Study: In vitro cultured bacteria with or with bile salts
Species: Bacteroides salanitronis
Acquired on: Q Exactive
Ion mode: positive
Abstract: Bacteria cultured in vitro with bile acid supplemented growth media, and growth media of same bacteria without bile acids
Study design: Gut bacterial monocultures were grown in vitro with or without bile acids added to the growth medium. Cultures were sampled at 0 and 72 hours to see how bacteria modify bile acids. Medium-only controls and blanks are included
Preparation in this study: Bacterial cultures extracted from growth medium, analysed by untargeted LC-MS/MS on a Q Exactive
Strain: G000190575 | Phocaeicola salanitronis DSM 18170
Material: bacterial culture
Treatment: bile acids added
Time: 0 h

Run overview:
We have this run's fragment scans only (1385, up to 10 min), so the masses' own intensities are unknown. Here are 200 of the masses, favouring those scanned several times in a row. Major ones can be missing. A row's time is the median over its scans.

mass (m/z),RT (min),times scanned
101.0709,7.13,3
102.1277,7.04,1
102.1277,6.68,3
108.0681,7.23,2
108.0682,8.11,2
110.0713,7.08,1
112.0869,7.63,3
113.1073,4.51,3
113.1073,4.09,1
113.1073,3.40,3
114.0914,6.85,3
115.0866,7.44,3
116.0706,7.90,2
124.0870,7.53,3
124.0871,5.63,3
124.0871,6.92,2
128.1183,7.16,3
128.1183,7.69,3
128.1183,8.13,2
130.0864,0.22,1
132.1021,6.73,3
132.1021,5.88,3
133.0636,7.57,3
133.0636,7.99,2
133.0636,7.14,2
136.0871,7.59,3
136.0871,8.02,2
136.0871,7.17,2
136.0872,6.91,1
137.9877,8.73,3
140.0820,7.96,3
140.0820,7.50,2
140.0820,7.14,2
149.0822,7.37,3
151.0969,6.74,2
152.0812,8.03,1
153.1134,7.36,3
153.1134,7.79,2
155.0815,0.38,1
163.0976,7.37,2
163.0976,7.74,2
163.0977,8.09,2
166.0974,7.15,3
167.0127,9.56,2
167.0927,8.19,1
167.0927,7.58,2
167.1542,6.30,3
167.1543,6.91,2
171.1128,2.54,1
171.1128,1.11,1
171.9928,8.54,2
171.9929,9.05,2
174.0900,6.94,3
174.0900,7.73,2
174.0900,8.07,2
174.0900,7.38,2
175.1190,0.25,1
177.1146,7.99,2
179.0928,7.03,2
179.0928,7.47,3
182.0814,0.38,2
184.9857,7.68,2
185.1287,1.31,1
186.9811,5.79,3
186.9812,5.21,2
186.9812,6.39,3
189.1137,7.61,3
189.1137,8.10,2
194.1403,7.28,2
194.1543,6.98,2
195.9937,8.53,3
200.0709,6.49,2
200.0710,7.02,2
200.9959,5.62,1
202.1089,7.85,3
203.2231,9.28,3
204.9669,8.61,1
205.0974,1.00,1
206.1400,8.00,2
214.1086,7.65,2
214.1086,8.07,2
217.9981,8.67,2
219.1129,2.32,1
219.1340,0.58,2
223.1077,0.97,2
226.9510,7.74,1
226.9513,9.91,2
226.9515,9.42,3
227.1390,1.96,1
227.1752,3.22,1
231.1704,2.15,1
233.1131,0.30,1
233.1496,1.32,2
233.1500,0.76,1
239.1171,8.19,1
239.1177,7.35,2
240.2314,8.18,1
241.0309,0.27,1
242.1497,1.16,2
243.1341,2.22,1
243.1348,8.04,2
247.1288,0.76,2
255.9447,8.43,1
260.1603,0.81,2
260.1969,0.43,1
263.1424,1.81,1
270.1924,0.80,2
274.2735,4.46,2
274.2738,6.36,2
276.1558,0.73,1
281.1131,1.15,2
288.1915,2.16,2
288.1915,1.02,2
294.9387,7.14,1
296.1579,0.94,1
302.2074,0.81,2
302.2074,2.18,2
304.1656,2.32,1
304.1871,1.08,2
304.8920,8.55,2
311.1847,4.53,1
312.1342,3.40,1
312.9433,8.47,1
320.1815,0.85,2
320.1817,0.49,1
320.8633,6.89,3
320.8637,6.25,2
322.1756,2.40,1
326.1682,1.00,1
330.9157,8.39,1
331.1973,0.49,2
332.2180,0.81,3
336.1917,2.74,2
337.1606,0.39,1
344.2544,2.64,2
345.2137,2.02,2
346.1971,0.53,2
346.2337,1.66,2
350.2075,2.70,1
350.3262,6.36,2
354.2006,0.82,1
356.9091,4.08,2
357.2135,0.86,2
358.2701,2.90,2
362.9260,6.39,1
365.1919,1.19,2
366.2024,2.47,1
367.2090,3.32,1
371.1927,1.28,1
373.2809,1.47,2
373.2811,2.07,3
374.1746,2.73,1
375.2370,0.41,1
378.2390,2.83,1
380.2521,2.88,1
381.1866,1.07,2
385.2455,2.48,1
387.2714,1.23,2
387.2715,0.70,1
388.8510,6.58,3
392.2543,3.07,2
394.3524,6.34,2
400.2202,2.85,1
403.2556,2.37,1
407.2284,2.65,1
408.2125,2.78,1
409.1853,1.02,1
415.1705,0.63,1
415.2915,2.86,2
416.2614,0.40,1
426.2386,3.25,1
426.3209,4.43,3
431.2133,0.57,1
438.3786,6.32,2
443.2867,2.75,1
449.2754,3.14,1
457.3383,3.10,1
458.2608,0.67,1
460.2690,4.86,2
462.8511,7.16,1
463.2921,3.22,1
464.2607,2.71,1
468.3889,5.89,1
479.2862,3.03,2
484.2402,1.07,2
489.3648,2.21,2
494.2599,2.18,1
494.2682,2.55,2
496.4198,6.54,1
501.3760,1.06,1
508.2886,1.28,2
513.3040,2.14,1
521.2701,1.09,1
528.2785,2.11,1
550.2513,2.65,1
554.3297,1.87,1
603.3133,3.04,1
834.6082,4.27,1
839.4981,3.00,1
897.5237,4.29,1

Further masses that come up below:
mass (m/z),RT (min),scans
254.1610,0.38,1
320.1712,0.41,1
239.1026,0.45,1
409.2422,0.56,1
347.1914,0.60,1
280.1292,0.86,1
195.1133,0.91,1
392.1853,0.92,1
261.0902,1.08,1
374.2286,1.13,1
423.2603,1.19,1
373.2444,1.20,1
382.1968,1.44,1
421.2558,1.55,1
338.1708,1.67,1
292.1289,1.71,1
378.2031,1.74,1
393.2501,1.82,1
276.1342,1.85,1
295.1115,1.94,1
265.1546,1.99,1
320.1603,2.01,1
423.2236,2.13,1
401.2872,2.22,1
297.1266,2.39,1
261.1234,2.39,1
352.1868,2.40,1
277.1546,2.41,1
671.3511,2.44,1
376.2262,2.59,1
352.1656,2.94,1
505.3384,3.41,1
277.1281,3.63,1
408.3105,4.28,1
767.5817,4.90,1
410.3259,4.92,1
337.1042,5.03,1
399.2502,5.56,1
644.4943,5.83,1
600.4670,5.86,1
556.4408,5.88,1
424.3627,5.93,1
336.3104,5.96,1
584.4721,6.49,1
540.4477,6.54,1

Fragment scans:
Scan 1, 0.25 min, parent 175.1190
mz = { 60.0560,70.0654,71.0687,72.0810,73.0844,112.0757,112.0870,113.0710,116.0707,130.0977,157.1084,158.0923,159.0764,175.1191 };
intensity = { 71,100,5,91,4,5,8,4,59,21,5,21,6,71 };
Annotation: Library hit: Arginine; C6H14N4O2; [M+H]+; N=C(N)NCCCC(N)C(=O)O.
Peak formulas, by exact mass: 175.1191 C6H15N4O2+ precursor | 158.0923 C6H12N3O2+ (loss of NH3) | 157.1084 C6H13N4O+ (loss of H2O) | 130.0977 C5H12N3O+ (loss of CH3NO) | 116.0707 C5H10NO2+ from *CCCC(N)C(=O)O | 113.0710 C5H9N2O+ (loss of CH6N2O) | 112.0870 C5H10N3+ (loss of CH5NO2) | 72.0810 C4H10N+ | 70.0654 C4H8N+

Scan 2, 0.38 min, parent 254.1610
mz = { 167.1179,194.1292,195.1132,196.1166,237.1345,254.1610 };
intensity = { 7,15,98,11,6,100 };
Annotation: [M+H]+ of C11H19N5O2; a weak lead is Verpacamide A, NC(N)=NCCCC1NC(=O)C2CCCN2C1=O or something close to it. Likely class: Carboxylic acids and derivatives.
Peak formulas, by exact mass: 254.1610 C11H20N5O2+ precursor | 237.1345 C11H17N4O2+ (loss of NH3) | 195.1132 C10H15N2O2+ (loss of CH5N3) | 194.1292 C10H16N3O+ (loss of CH4N2O) | 167.1179 C9H15N2O+ (loss of C2H5N3O)

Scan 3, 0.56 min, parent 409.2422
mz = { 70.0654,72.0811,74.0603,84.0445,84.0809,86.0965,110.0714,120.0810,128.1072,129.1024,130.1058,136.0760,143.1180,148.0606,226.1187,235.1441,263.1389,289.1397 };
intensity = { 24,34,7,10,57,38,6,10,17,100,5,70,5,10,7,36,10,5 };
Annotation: [M+H]+ of C20H32N4O5; a weak lead is Val-Lys-Tyr, CC(C)C(N)C(=O)NC(CCCCN)C(=O)NC(Cc1ccc(O)cc1)C(=O)O or something close to it.
Peak formulas, by exact mass: 263.1389 C14H19N2O3+ | 235.1441 C13H19N2O2+ | 226.1187 C10H16N3O3+ | 148.0606 C5H10NO4+ | 143.1180 C7H15N2O+ | 136.0760 C8H10NO+ | 129.1024 C6H13N2O+ | 128.1072 C7H14NO+ | 120.0810 C8H10N+ | 110.0714 C5H8N3+ | 86.0965 C5H12N+ | 84.0809 C5H10N+ | 84.0445 C4H6NO+ | 74.0603 C3H8NO+ | 72.0811 C4H10N+ | 70.0654 C4H8N+
Possible structures for C20H32N4O5 [M+H]+ (probability): Val-Lys-Tyr, CC(C)C(N)C(=O)NC(CCCCN)C(=O)NC(Cc1ccc(O)cc1)C(=O)O, p=0.36 | Val-Tyr-Lys, CC(C)C(N)C(=O)NC(Cc1ccc(O)cc1)C(=O)NC(CCCCN)C(=O)O, p=0.04 | other, p=0.60

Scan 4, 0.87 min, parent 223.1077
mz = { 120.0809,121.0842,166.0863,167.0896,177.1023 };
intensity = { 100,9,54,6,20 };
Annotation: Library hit: Glycyl-L-phenylalanine; C11H14N2O3; [M+H]+; NCC(=O)NC(Cc1ccccc1)C(=O)O.
Peak formulas, by exact mass: 177.1023 C10H13N2O+ (loss of CH2O2) | 166.0863 C9H12NO2+ from *NC(Cc1ccccc1)C(=O)O | 120.0809 C8H10N+ phenylalanine immonium

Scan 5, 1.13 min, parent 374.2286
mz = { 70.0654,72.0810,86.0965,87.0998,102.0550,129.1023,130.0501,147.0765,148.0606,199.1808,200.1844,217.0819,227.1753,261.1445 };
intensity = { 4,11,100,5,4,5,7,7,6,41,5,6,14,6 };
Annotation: [M+H]+ of C17H31N3O6; a weak lead is Ile-Ile-Glu, CCC(C)C(N)C(=O)NC(C(=O)NC(CCC(=O)O)C(=O)O)C(C)CC or something close to it.
Peak formulas, by exact mass: 261.1445 C11H21N2O5+ | 227.1753 C12H23N2O2+ | 217.0819 C8H13N2O5+ | 199.1808 C11H23N2O+ | 148.0606 C5H10NO4+ | 147.0765 C5H11N2O3+ | 130.0501 C5H8NO3+ | 129.1023 C6H13N2O+ | 102.0550 C4H8NO2+ | 86.0965 C5H12N+ | 72.0810 C4H10N+ | 70.0654 C4H8N+
Possible structures for C17H31N3O6 [M+H]+ (probability): Ile-Ile-Glu, CCC(C)C(N)C(=O)NC(C(=O)NC(CCC(=O)O)C(=O)O)C(C)CC, p=0.16 | Leu-Leu-Glu, CC(C)CC(N)C(=O)NC(CC(C)C)C(=O)NC(CCC(=O)O)C(=O)O, p=0.10 | Ile-Leu-Glu, CCC(C)C(N)C(=O)NC(CC(C)C)C(=O)NC(CCC(=O)O)C(=O)O, p=0.07 | Leu-Ile-Glu, CCC(C)C(NC(=O)C(N)CC(C)C)C(=O)NC(CCC(=O)O)C(=O)O, p=0.05 | other, p=0.62

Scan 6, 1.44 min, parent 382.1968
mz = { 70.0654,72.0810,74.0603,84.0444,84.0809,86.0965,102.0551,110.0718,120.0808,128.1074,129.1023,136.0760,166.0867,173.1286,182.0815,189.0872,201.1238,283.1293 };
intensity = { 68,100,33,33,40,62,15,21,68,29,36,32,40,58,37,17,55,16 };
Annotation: [M+H]+ of C18H27N3O6; a weak lead is Val-Thr-Tyr, CC(C)C(N)C(=O)NC(C(=O)NC(Cc1ccc(O)cc1)C(=O)O)C(C)O or something close to it.
Peak formulas, by exact mass: 283.1293 C13H19N2O5+ (loss of C5H9NO) | 201.1238 C9H17N2O3+ | 189.0872 C7H13N2O4+ | 182.0815 C9H12NO3+ | 173.1286 C8H17N2O2+ | 166.0867 C9H12NO2+ | 136.0760 C8H10NO+ | 129.1023 C6H13N2O+ | 128.1074 C7H14NO+ | 120.0808 C8H10N+ | 110.0718 C5H8N3+ | 102.0551 C4H8NO2+ | 86.0965 C5H12N+ | 84.0809 C5H10N+ | 84.0444 C4H6NO+ | 74.0603 C3H8NO+ | 72.0810 C4H10N+ | 70.0654 C4H8N+
Possible structures for C18H27N3O6 [M+H]+ (probability): Val-Thr-Tyr, CC(C)C(N)C(=O)NC(C(=O)NC(Cc1ccc(O)cc1)C(=O)O)C(C)O, p=0.10 | Thr-Val-Tyr, CC(C)C(NC(=O)C(N)C(C)O)C(=O)NC(Cc1ccc(O)cc1)C(=O)O, p=0.05 | other, p=0.85

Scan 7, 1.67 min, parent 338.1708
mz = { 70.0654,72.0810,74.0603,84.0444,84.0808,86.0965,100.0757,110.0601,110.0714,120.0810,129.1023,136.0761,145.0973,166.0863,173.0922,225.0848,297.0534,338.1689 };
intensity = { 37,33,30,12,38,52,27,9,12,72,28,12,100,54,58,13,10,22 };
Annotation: [M+H]+ of C16H23N3O5; a weak lead is Thr-Ala-Phe, CC(NC(=O)C(N)C(C)O)C(=O)NC(Cc1ccccc1)C(=O)O or something close to it.
Peak formulas, by exact mass: 338.1689 C16H24N3O5+ precursor | 173.0922 C7H13N2O3+ | 166.0863 C9H12NO2+ | 145.0973 C6H13N2O2+ | 136.0761 C8H10NO+ | 129.1023 C6H13N2O+ | 120.0810 C8H10N+ | 110.0714 C5H8N3+ | 110.0601 C6H8NO+ | 100.0757 C5H10NO+ | 86.0965 C5H12N+ | 84.0808 C5H10N+ | 84.0444 C4H6NO+ | 74.0603 C3H8NO+ | 72.0810 C4H10N+ | 70.0654 C4H8N+
Possible structures for C16H23N3O5 [M+H]+ (probability): Thr-Ala-Phe, CC(NC(=O)C(N)C(C)O)C(=O)NC(Cc1ccccc1)C(=O)O, p=0.27 | Ala-Thr-Phe, CC(N)C(=O)NC(C(=O)NC(Cc1ccccc1)C(=O)O)C(C)O, p=0.05 | other, p=0.68

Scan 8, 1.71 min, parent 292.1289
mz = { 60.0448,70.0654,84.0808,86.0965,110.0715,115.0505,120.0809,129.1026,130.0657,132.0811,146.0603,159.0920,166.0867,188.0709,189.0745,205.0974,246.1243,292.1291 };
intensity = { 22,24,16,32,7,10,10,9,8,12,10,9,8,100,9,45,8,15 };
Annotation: [M+H]+ of C14H17N3O4; probably NC(CO)C(=O)NC(Cc1c[nH]c2ccccc12)C(=O)O or a near isomer.
Peak formulas, by exact mass: 292.1291 C14H18N3O4+ precursor | 246.1243 C13H16N3O2+ (loss of CH2O2) | 205.0974 C11H13N2O2+ (loss of C3H5NO2) | 188.0709 C11H10NO2+ | 166.0867 C9H12NO2+ | 159.0920 C10H11N2+ | 146.0603 C9H8NO+ | 132.0811 C9H10N+ | 130.0657 C9H8N+ | 129.1026 C6H13N2O+ | 120.0809 C8H10N+ | 115.0505 C4H7N2O2+ | 110.0715 C5H8N3+ | 86.0965 C5H12N+ | 84.0808 C5H10N+ | 70.0654 C4H8N+ | 60.0448 C2H6NO+

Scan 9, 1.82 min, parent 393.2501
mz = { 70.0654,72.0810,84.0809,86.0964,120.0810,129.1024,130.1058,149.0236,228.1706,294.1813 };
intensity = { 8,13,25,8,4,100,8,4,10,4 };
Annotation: [M+H]+ of C20H32N4O4; a weak lead is Val-Lys-Phe, CC(C)C(N)C(=O)NC(CCCCN)C(=O)NC(Cc1ccccc1)C(=O)O or something close to it.
Peak formulas, by exact mass: 294.1813 C15H24N3O3+ (loss of C5H9NO) | 228.1706 C11H22N3O2+ | 149.0236 C8H5O3+ | 129.1024 C6H13N2O+ | 120.0810 C8H10N+ | 86.0964 C5H12N+ | 84.0809 C5H10N+ | 72.0810 C4H10N+ | 70.0654 C4H8N+

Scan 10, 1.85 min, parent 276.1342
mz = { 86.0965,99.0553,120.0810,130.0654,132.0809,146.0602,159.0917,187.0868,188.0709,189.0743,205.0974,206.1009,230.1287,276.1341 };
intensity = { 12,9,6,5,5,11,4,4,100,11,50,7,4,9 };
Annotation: [M+H]+ of C14H17N3O3; probably Alanyl-tryptophan, CC(N)C(=O)NC(Cc1c[nH]c2ccccc12)C(=O)O or a near isomer.
Peak formulas, by exact mass: 276.1341 C14H18N3O3+ precursor | 230.1287 C13H16N3O+ (loss of CH2O2) | 205.0974 C11H13N2O2+ (loss of C3H5NO) | 188.0709 C11H10NO2+ (loss of C3H8N2O) | 187.0868 C11H11N2O+ (loss of C3H7NO2) | 159.0917 C10H11N2+ | 146.0602 C9H8NO+ | 132.0809 C9H10N+ | 130.0654 C9H8N+ | 120.0810 C8H10N+ | 99.0553 C4H7N2O+ | 86.0965 C5H12N+

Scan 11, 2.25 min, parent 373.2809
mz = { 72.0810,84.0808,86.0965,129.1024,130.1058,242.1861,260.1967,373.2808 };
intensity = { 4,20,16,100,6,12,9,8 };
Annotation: [M+H]+ of C18H36N4O4; a weak lead is Lys-Ile-Leu, CCC(C)C(NC(=O)C(N)CCCCN)C(=O)NC(CC(C)C)C(=O)O or something close to it.
Peak formulas, by exact mass: 373.2808 C18H37N4O4+ precursor | 260.1967 C12H26N3O3+ | 242.1861 C12H24N3O2+ | 129.1024 C6H13N2O+ | 86.0965 C5H12N+ | 84.0808 C5H10N+ | 72.0810 C4H10N+

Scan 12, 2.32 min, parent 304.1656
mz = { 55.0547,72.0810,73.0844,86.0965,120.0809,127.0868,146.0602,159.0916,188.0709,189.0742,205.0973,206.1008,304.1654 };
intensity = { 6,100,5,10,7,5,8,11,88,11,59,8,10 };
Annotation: Putatively Val-trp (C16H21N3O3, [M+H]+): CC(C)C(N)C(=O)NC(Cc1c[nH]c2ccccc12)C(=O)O.
Peak formulas, by exact mass: 304.1654 C16H22N3O3+ precursor | 205.0973 C11H13N2O2+ from *NC(Cc1c[nH]c2ccccc12)C(=O)O | 188.0709 C11H10NO2+ from *C(Cc1c[nH]c2ccccc12)C(=O)O | 159.0916 C10H11N2+ tryptophan immonium | 146.0602 C9H8NO+ | 127.0868 C6H11N2O+ | 120.0809 C8H10N+ | 86.0965 C5H12N+ | 72.0810 C4H10N+ valine immonium | 55.0547 C4H7+

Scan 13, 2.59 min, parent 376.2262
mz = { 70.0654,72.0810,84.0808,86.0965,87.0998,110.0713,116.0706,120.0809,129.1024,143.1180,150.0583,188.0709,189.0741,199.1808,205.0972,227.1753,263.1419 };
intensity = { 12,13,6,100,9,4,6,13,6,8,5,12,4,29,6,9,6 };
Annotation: [M+H]+ of C17H33N3O4S; a weak lead is Leu-Ile-Met, CCC(C)C(NC(=O)C(N)CC(C)C)C(=O)NC(CCSC)C(=O)O or something close to it.
Peak formulas, by exact mass: 263.1419 C11H23N2O3S+ | 227.1753 C12H23N2O2+ | 205.0972 C11H13N2O2+ | 199.1808 C11H23N2O+ | 188.0709 C11H10NO2+ | 150.0583 C5H12NO2S+ | 143.1180 C7H15N2O+ | 129.1024 C6H13N2O+ | 120.0809 C8H10N+ | 116.0706 C5H10NO2+ | 110.0713 C5H8N3+ | 86.0965 C5H12N+ | 84.0808 C5H10N+ | 72.0810 C4H10N+ | 70.0654 C4H8N+

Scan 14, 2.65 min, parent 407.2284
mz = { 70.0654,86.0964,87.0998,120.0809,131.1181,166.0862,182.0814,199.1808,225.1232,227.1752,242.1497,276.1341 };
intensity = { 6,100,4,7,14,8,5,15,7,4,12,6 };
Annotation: [M+H]+ of C20H30N4O5; a weak lead is Leu-Gln-Phe, CC(C)CC(N)C(=O)NC(CCC(N)=O)C(=O)NC(Cc1ccccc1)C(=O)O or something close to it. Likely class: Polypeptides.
Peak formulas, by exact mass: 276.1341 C14H18N3O3+ | 242.1497 C11H20N3O3+ | 227.1752 C12H23N2O2+ | 225.1232 C11H17N2O3+ | 199.1808 C11H23N2O+ | 182.0814 C9H12NO3+ | 166.0862 C9H12NO2+ | 131.1181 C6H15N2O+ | 120.0809 C8H10N+ | 86.0964 C5H12N+ | 70.0654 C4H8N+

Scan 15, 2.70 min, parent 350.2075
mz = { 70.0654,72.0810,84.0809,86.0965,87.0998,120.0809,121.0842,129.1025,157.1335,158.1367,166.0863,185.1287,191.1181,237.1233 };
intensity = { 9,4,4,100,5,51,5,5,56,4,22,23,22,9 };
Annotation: [M+H]+ of C18H27N3O4; probably Ile-Ala-Phe, CCC(C)C(N)C(=O)NC(C)C(=O)NC(Cc1ccccc1)C(=O)O or a near isomer.
Peak formulas, by exact mass: 237.1233 C12H17N2O3+ | 191.1181 C11H15N2O+ | 185.1287 C9H17N2O2+ | 166.0863 C9H12NO2+ | 157.1335 C8H17N2O+ | 129.1025 C6H13N2O+ | 120.0809 C8H10N+ | 86.0965 C5H12N+ | 84.0809 C5H10N+ | 72.0810 C4H10N+ | 70.0654 C4H8N+

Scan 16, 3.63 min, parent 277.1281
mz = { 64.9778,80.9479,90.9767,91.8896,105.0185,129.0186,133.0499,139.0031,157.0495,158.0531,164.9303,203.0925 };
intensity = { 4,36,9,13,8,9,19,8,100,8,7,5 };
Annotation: Likely Triethyl citrate, CCOC(=O)CC(O)(CC(=O)OCC)C(=O)OCC (C12H20O7, [M+H]+). Likely class: Carboxylic acids and derivatives.
Peak formulas, by exact mass: 157.0495 C7H9O4+ | 133.0499 C5H9O4+ | 129.0186 C5H5O4+ | 105.0185 C3H5O4+
Possible structures for C12H20O7 [M+H]+ (probability): Triethyl citrate, CCOC(=O)CC(O)(CC(=O)OCC)C(=O)OCC, p=0.82 | other, p=0.18

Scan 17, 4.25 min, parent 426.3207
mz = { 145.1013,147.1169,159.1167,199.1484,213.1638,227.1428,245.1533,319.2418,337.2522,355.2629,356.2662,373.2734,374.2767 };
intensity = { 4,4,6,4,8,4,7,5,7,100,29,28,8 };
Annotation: Level 2: cholic acid | C24H40O5 | [M+NH4]+ | C12CC(O)C3(C)C(C(C)CCC(=O)O)CCC3C1C(O)CC1CC(O)CCC12C.
Peak formulas, by exact mass: 373.2734 C24H37O3+ (loss of 2 H2O + NH3) | 355.2629 C24H35O2+ | 337.2522 C24H33O+ | 227.1428 C16H19O+ | 213.1638 C16H21+ | 199.1484 C15H19+ | 159.1167 C12H15+ | 147.1169 C11H15+ | 145.1013 C11H13+

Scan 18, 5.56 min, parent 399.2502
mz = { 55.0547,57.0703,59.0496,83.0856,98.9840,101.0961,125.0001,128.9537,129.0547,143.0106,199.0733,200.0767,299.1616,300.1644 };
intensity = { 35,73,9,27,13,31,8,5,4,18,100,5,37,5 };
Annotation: C18H39O7P, seen as [M+H]+; assigned to Tri(butoxyethyl)phosphate, CCCCOCCOP(=O)(OCCOCCCC)OCCOCCCC.
Peak formulas, by exact mass: 299.1616 C12H28O6P+ from *OP(=O)(OCCOCCCC)OCCOCCCC | 199.0733 C6H16O5P+ | 143.0106 C2H8O5P+ | 129.0547 C6H9O3+ | 125.0001 C2H6O4P+ | 101.0961 C6H13O+ from *CCOCCCC | 98.9840 H4O4P+ | 83.0856 C6H11+ | 59.0496 C3H7O+ | 57.0703 C4H9+ from *CCCC | 55.0547 C4H7+
Possible structures for C18H39O7P [M+H]+ (probability): Tri(butoxyethyl)phosphate, CCCCOCCOP(=O)(OCCOCCCC)OCCOCCCC, p=0.96 | other, p=0.04

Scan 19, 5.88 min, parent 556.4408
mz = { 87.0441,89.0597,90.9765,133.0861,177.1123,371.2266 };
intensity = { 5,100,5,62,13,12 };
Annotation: [M+NH4]+ of C28H58O9; probably Octaethylene glycol monododecyl ether, CCCCCCCCCCCCOCCOCCOCCOCCOCCOCCOCCOCCO or a near isomer.
Peak formulas, by exact mass: 371.2266 C16H35O9+ | 177.1123 C8H17O4+ | 133.0861 C6H13O3+ | 89.0597 C4H9O2+ | 87.0441 C4H7O2+

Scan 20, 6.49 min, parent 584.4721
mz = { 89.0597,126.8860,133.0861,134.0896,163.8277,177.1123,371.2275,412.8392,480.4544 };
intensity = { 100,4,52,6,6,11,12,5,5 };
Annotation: [M+NH4]+ of C30H62O9; a weak lead is CCCCCCCCCCCCCCOCCOCCOCCOCCOCCOCCOCCOCCO or something close to it.
Peak formulas, by exact mass: 371.2275 C16H35O9+ | 177.1123 C8H17O4+ | 133.0861 C6H13O3+ | 89.0597 C4H9O2+

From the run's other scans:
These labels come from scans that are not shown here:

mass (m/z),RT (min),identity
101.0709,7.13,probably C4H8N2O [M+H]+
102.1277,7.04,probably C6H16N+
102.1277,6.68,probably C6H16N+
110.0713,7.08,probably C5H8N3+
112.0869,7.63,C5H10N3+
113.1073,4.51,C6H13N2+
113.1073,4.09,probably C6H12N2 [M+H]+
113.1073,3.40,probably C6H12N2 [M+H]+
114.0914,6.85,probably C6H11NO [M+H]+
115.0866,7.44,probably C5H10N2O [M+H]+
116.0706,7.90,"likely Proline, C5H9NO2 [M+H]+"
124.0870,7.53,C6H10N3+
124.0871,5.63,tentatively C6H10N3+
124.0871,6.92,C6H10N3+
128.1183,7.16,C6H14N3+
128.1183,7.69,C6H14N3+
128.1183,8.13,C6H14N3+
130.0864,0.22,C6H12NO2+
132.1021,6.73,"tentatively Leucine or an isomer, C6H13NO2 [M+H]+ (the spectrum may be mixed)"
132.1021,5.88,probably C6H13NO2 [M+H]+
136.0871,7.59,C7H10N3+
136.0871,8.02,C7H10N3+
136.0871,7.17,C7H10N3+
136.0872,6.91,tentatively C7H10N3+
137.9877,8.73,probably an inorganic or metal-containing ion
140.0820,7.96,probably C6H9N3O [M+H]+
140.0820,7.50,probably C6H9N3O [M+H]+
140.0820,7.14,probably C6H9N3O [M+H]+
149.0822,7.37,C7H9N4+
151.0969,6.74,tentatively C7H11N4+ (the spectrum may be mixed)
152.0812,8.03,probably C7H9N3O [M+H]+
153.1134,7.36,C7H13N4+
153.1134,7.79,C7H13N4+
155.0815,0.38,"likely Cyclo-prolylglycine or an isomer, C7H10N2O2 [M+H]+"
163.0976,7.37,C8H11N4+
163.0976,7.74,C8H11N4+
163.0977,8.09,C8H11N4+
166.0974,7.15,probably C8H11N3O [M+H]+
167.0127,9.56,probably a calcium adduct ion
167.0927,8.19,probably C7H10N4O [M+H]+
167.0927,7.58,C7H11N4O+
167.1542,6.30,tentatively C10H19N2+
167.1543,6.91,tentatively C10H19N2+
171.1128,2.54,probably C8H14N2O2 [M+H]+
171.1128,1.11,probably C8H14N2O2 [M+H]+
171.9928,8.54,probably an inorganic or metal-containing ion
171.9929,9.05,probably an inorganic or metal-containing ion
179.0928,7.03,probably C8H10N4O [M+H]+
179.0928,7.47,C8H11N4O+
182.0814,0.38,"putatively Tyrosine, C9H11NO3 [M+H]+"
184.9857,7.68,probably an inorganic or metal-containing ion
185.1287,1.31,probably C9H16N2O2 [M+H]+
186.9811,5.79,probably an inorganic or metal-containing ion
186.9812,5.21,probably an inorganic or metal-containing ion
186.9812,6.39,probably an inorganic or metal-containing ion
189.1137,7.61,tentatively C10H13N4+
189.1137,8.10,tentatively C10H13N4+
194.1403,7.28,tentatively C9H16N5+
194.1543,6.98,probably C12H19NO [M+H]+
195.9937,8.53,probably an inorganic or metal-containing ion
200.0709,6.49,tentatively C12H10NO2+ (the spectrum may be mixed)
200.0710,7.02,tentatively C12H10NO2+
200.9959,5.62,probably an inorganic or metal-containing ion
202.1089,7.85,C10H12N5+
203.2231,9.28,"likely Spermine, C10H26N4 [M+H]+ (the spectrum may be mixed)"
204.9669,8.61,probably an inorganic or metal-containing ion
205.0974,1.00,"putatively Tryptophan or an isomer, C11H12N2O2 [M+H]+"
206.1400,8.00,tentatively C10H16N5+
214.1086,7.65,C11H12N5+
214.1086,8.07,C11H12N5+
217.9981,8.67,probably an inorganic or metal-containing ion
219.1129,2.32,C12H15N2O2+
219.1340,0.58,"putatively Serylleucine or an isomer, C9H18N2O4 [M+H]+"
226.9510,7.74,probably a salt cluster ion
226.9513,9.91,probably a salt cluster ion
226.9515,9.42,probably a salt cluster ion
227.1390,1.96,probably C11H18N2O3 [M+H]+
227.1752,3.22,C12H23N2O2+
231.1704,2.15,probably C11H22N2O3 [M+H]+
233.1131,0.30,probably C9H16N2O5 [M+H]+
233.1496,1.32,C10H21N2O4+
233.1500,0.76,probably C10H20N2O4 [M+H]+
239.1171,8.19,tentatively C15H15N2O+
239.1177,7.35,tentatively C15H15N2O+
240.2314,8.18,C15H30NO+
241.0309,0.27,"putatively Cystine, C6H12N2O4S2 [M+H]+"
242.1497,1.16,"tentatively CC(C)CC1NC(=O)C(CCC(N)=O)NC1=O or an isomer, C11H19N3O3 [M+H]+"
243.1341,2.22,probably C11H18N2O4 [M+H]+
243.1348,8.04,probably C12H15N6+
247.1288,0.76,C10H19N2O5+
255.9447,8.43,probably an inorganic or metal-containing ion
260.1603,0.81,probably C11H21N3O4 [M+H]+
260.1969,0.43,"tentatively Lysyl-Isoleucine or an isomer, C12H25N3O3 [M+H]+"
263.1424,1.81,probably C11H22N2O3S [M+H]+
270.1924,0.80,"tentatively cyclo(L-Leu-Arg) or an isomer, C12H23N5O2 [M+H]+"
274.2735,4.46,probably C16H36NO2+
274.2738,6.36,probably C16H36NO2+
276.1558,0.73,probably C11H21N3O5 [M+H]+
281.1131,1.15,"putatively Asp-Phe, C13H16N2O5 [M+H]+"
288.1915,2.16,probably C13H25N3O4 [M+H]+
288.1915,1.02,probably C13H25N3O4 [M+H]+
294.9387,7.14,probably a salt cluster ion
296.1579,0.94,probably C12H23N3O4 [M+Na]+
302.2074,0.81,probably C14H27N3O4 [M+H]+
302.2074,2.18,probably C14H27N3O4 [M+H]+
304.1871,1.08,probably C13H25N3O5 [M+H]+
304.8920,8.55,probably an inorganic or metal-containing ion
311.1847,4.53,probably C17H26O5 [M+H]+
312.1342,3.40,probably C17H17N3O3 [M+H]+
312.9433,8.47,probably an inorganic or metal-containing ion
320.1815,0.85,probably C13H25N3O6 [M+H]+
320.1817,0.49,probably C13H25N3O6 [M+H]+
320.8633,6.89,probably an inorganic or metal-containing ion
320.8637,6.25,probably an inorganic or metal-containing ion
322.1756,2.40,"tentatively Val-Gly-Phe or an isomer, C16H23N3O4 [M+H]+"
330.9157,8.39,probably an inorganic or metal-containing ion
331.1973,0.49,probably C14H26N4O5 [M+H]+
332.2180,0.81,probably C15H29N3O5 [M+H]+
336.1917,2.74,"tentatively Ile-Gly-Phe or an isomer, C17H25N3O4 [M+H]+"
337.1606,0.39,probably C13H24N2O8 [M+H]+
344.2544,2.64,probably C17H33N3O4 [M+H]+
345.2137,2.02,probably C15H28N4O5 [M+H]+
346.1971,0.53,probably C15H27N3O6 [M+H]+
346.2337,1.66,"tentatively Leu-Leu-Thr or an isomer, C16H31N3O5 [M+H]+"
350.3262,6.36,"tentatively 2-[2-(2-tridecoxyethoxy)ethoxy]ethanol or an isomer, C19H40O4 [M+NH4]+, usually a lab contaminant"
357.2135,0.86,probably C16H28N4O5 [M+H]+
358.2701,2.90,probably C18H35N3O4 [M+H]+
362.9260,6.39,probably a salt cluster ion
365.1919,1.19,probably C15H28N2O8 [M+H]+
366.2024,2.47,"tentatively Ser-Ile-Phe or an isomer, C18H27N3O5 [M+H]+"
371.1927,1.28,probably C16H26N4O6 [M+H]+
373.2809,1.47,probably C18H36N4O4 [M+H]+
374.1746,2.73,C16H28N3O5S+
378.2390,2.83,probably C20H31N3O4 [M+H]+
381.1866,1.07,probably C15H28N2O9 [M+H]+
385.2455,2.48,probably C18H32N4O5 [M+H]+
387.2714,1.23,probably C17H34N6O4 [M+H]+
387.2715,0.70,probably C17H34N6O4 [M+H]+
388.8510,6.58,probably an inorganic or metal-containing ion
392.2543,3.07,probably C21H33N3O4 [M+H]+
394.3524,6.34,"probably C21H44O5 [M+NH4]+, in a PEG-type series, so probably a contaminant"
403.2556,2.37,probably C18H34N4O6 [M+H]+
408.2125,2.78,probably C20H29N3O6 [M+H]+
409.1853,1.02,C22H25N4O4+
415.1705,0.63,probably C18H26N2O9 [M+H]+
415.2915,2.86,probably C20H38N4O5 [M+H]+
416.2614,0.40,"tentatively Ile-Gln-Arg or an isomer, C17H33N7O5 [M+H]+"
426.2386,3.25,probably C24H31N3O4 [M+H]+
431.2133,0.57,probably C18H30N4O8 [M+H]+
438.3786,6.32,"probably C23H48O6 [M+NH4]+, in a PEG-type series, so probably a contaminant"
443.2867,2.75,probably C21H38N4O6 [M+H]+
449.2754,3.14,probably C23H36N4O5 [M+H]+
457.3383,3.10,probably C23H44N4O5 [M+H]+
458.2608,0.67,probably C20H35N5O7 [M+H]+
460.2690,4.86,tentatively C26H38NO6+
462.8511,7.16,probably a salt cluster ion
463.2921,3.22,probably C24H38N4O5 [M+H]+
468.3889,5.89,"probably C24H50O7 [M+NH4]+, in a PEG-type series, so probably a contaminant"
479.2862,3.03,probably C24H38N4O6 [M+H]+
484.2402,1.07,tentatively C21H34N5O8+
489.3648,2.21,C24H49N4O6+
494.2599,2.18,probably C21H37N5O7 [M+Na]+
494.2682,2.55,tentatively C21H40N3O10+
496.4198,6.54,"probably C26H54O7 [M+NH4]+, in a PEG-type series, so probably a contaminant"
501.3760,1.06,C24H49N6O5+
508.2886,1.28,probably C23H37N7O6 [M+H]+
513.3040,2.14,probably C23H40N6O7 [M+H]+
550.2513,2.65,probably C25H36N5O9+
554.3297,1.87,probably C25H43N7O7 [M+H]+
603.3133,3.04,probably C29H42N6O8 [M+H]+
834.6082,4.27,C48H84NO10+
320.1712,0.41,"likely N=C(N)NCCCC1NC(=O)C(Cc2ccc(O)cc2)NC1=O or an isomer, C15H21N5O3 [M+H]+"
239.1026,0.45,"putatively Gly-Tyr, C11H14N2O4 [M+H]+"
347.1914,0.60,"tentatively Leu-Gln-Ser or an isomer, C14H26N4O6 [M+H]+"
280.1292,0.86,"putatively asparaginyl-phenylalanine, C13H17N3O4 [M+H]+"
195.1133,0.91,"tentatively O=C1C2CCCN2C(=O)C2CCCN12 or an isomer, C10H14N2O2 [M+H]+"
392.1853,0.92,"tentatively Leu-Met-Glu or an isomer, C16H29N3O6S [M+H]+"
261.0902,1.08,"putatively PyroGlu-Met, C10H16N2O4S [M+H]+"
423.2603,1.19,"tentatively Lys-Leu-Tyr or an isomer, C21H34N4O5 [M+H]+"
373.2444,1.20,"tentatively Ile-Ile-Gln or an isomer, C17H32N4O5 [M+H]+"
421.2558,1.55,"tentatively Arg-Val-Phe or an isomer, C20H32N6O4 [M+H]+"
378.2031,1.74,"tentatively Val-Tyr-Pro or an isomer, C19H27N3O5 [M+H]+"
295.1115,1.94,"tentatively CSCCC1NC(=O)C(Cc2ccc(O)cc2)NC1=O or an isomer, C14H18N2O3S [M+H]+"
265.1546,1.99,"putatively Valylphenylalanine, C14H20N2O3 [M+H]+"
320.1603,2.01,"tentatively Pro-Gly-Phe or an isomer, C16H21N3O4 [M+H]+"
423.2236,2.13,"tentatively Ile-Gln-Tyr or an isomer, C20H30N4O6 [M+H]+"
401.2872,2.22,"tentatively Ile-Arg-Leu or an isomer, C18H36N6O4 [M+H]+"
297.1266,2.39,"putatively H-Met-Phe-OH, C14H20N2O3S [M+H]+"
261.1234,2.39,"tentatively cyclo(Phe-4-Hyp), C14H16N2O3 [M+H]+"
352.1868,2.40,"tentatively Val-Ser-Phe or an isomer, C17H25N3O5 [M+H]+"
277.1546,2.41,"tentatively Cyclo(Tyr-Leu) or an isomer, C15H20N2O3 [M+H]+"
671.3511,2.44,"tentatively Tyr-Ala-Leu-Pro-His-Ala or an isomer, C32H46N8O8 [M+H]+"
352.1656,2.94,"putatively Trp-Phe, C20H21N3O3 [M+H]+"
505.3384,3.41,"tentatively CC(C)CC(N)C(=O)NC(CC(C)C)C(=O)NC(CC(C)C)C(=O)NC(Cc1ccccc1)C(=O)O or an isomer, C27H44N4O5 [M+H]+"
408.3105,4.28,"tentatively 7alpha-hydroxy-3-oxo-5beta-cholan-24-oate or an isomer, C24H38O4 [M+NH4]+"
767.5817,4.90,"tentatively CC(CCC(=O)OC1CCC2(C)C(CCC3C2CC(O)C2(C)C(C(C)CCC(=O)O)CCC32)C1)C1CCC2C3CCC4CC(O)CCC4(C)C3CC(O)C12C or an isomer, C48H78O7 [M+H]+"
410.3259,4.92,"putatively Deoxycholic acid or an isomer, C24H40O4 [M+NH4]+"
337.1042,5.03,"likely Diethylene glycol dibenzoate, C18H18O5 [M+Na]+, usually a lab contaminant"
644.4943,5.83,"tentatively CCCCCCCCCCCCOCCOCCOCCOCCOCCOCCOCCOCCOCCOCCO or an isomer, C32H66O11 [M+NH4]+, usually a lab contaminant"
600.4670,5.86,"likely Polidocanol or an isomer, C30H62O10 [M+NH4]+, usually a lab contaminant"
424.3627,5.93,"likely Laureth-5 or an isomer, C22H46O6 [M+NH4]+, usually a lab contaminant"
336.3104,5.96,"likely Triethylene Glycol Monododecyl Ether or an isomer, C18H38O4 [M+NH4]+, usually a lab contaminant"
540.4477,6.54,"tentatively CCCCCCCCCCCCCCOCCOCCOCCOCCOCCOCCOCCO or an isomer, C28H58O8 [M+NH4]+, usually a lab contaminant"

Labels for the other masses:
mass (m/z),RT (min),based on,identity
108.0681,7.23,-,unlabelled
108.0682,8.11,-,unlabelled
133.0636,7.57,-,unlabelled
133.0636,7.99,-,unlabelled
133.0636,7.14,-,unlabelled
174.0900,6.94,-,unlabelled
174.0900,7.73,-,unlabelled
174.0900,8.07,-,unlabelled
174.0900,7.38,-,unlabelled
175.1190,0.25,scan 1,"putatively Arginine, C6H14N4O2 [M+H]+"
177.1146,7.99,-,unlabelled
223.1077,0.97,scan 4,"putatively Glycyl-L-phenylalanine, C11H14N2O3 [M+H]+"
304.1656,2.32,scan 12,"putatively Val-trp, C16H21N3O3 [M+H]+"
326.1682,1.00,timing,probably [M+Na]+ of the molecule that gives 304.1871 (C13H25N3O5)
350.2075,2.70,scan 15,"likely Ile-Ala-Phe or an isomer, C18H27N3O4 [M+H]+"
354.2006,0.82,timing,probably [M+Na]+ of the molecule that gives 332.2180 (C15H29N3O5)
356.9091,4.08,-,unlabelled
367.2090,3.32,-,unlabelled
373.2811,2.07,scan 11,"tentatively Lys-Ile-Leu or an isomer, C18H36N4O4 [M+H]+"
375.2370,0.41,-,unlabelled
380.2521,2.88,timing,probably [M+Na]+ of the molecule that gives 358.2701 (C18H35N3O4)
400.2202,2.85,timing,probably [M+Na]+ of the molecule that gives 378.2390 (C20H31N3O4)
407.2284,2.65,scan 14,"tentatively Leu-Gln-Phe or an isomer, C20H30N4O5 [M+H]+"
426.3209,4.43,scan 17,"putatively cholic acid, C24H40O5 [M+NH4]+"
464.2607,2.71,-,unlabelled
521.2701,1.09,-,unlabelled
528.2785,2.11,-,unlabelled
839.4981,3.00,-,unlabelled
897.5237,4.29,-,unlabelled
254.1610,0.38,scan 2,"tentatively Verpacamide A or an isomer, C11H19N5O2 [M+H]+"
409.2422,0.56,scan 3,"tentatively Val-Lys-Tyr or an isomer, C20H32N4O5 [M+H]+"
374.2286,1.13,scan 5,"tentatively Ile-Ile-Glu or an isomer, C17H31N3O6 [M+H]+"
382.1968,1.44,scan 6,"tentatively Val-Thr-Tyr or an isomer, C18H27N3O6 [M+H]+"
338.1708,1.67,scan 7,"tentatively Thr-Ala-Phe or an isomer, C16H23N3O5 [M+H]+"
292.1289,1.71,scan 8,"likely NC(CO)C(=O)NC(Cc1c[nH]c2ccccc12)C(=O)O or an isomer, C14H17N3O4 [M+H]+"
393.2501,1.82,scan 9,"tentatively Val-Lys-Phe or an isomer, C20H32N4O4 [M+H]+"
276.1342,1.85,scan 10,"likely Alanyl-tryptophan or an isomer, C14H17N3O3 [M+H]+"
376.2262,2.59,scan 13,"tentatively Leu-Ile-Met or an isomer, C17H33N3O4S [M+H]+"
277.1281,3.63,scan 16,"likely Triethyl citrate, C12H20O7 [M+H]+, usually a lab contaminant"
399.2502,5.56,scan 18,"Tri(butoxyethyl)phosphate, C18H39O7P [M+H]+, usually a lab contaminant"
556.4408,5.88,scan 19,"likely Octaethylene glycol monododecyl ether or an isomer, C28H58O9 [M+NH4]+, usually a lab contaminant"
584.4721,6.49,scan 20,"tentatively CCCCCCCCCCCCCCOCCOCCOCCOCCOCCOCCOCCOCCO or an isomer, C30H62O9 [M+NH4]+, usually a lab contaminant"

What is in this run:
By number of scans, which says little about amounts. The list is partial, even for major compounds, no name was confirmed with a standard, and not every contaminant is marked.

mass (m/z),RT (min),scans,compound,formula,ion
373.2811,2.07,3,tentatively Lys-Ile-Leu or an isomer,C18H36N4O4,[M+H]+
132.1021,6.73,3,tentatively Leucine or an isomer (the spectrum may be mixed),C6H13NO2,[M+H]+
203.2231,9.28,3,likely Spermine (the spectrum may be mixed),C10H26N4,[M+H]+
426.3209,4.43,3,putatively cholic acid,C24H40O5,[M+NH4]+
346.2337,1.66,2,tentatively Leu-Leu-Thr or an isomer,C16H31N3O5,[M+H]+
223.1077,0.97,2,putatively Glycyl-L-phenylalanine,C11H14N2O3,[M+H]+
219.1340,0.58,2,putatively Serylleucine or an isomer,C9H18N2O4,[M+H]+
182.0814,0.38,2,putatively Tyrosine,C9H11NO3,[M+H]+
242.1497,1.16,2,tentatively CC(C)CC1NC(=O)C(CCC(N)=O)NC1=O or an isomer,C11H19N3O3,[M+H]+
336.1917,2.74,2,tentatively Ile-Gly-Phe or an isomer,C17H25N3O4,[M+H]+
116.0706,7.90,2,likely Proline,C5H9NO2,[M+H]+
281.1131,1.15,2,putatively Asp-Phe,C13H16N2O5,[M+H]+
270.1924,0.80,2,tentatively cyclo(L-Leu-Arg) or an isomer,C12H23N5O2,[M+H]+
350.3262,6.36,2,"tentatively 2-[2-(2-tridecoxyethoxy)ethoxy]ethanol or an isomer, usually a lab contaminant",C19H40O4,[M+NH4]+
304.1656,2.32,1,putatively Val-trp,C16H21N3O3,[M+H]+
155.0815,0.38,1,likely Cyclo-prolylglycine or an isomer,C7H10N2O2,[M+H]+
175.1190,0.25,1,putatively Arginine,C6H14N4O2,[M+H]+
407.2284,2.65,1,tentatively Leu-Gln-Phe or an isomer,C20H30N4O5,[M+H]+
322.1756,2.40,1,tentatively Val-Gly-Phe or an isomer,C16H23N3O4,[M+H]+
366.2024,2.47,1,tentatively Ser-Ile-Phe or an isomer,C18H27N3O5,[M+H]+
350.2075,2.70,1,likely Ile-Ala-Phe or an isomer,C18H27N3O4,[M+H]+
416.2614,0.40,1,tentatively Ile-Gln-Arg or an isomer,C17H33N7O5,[M+H]+
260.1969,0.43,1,tentatively Lysyl-Isoleucine or an isomer,C12H25N3O3,[M+H]+
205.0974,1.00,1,putatively Tryptophan or an isomer,C11H12N2O2,[M+H]+
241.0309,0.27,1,putatively Cystine,C6H12N2O4S2,[M+H]+
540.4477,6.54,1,"tentatively CCCCCCCCCCCCCCOCCOCCOCCOCCOCCOCCOCCO or an isomer, usually a lab contaminant",C28H58O8,[M+NH4]+
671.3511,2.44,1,tentatively Tyr-Ala-Leu-Pro-His-Ala or an isomer,C32H46N8O8,[M+H]+
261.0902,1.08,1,putatively PyroGlu-Met,C10H16N2O4S,[M+H]+
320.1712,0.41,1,likely N=C(N)NCCCC1NC(=O)C(Cc2ccc(O)cc2)NC1=O or an isomer,C15H21N5O3,[M+H]+
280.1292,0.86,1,putatively asparaginyl-phenylalanine,C13H17N3O4,[M+H]+
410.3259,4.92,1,putatively Deoxycholic acid or an isomer,C24H40O4,[M+NH4]+
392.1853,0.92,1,tentatively Leu-Met-Glu or an isomer,C16H29N3O6S,[M+H]+
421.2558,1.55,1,tentatively Arg-Val-Phe or an isomer,C20H32N6O4,[M+H]+
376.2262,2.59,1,tentatively Leu-Ile-Met or an isomer,C17H33N3O4S,[M+H]+
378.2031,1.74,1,tentatively Val-Tyr-Pro or an isomer,C19H27N3O5,[M+H]+
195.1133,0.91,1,tentatively O=C1C2CCCN2C(=O)C2CCCN12 or an isomer,C10H14N2O2,[M+H]+
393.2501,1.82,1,tentatively Val-Lys-Phe or an isomer,C20H32N4O4,[M+H]+
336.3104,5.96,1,"likely Triethylene Glycol Monododecyl Ether or an isomer, usually a lab contaminant",C18H38O4,[M+NH4]+
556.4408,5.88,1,"likely Octaethylene glycol monododecyl ether or an isomer, usually a lab contaminant",C28H58O9,[M+NH4]+
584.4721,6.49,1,"tentatively CCCCCCCCCCCCCCOCCOCCOCCOCCOCCOCCOCCOCCO or an isomer, usually a lab contaminant",C30H62O9,[M+NH4]+
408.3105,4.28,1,tentatively 7alpha-hydroxy-3-oxo-5beta-cholan-24-oate or an isomer,C24H38O4,[M+NH4]+
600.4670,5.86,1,"likely Polidocanol or an isomer, usually a lab contaminant",C30H62O10,[M+NH4]+
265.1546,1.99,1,putatively Valylphenylalanine,C14H20N2O3,[M+H]+
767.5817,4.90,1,tentatively CC(CCC(=O)OC1CCC2(C)C(CCC3C2CC(O)C2(C)C(C(C)CCC(=O)O)CCC32)C1)C1CCC2C3CCC4CC(O)CCC4(C)C3CC(O)C12C or an isomer,C48H78O7,[M+H]+
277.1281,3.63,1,"likely Triethyl citrate, usually a lab contaminant",C12H20O7,[M+H]+
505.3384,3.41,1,tentatively CC(C)CC(N)C(=O)NC(CC(C)C)C(=O)NC(CC(C)C)C(=O)NC(Cc1ccccc1)C(=O)O or an isomer,C27H44N4O5,[M+H]+
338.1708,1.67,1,tentatively Thr-Ala-Phe or an isomer,C16H23N3O5,[M+H]+
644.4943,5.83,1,"tentatively CCCCCCCCCCCCOCCOCCOCCOCCOCCOCCOCCOCCOCCOCCO or an isomer, usually a lab contaminant",C32H66O11,[M+NH4]+
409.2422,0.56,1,tentatively Val-Lys-Tyr or an isomer,C20H32N4O5,[M+H]+
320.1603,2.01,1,tentatively Pro-Gly-Phe or an isomer,C16H21N3O4,[M+H]+
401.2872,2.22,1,tentatively Ile-Arg-Leu or an isomer,C18H36N6O4,[M+H]+
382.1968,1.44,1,tentatively Val-Thr-Tyr or an isomer,C18H27N3O6,[M+H]+
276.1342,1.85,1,likely Alanyl-tryptophan or an isomer,C14H17N3O3,[M+H]+
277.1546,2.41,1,tentatively Cyclo(Tyr-Leu) or an isomer,C15H20N2O3,[M+H]+
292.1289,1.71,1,likely NC(CO)C(=O)NC(Cc1c[nH]c2ccccc12)C(=O)O or an isomer,C14H17N3O4,[M+H]+
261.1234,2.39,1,tentatively cyclo(Phe-4-Hyp),C14H16N2O3,[M+H]+
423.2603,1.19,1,tentatively Lys-Leu-Tyr or an isomer,C21H34N4O5,[M+H]+
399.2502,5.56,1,"Tri(butoxyethyl)phosphate, usually a lab contaminant",C18H39O7P,[M+H]+
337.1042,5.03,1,"likely Diethylene glycol dibenzoate, usually a lab contaminant",C18H18O5,[M+Na]+
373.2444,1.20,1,tentatively Ile-Ile-Gln or an isomer,C17H32N4O5,[M+H]+
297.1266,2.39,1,putatively H-Met-Phe-OH,C14H20N2O3S,[M+H]+
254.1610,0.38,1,tentatively Verpacamide A or an isomer,C11H19N5O2,[M+H]+
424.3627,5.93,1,"likely Laureth-5 or an isomer, usually a lab contaminant",C22H46O6,[M+NH4]+
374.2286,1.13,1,tentatively Ile-Ile-Glu or an isomer,C17H31N3O6,[M+H]+
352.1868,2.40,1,tentatively Val-Ser-Phe or an isomer,C17H25N3O5,[M+H]+
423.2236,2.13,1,tentatively Ile-Gln-Tyr or an isomer,C20H30N4O6,[M+H]+
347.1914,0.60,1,tentatively Leu-Gln-Ser or an isomer,C14H26N4O6,[M+H]+
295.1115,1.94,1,tentatively CSCCC1NC(=O)C(Cc2ccc(O)cc2)NC1=O or an isomer,C14H18N2O3S,[M+H]+
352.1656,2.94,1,putatively Trp-Phe,C20H21N3O3,[M+H]+
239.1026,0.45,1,putatively Gly-Tyr,C11H14N2O4,[M+H]+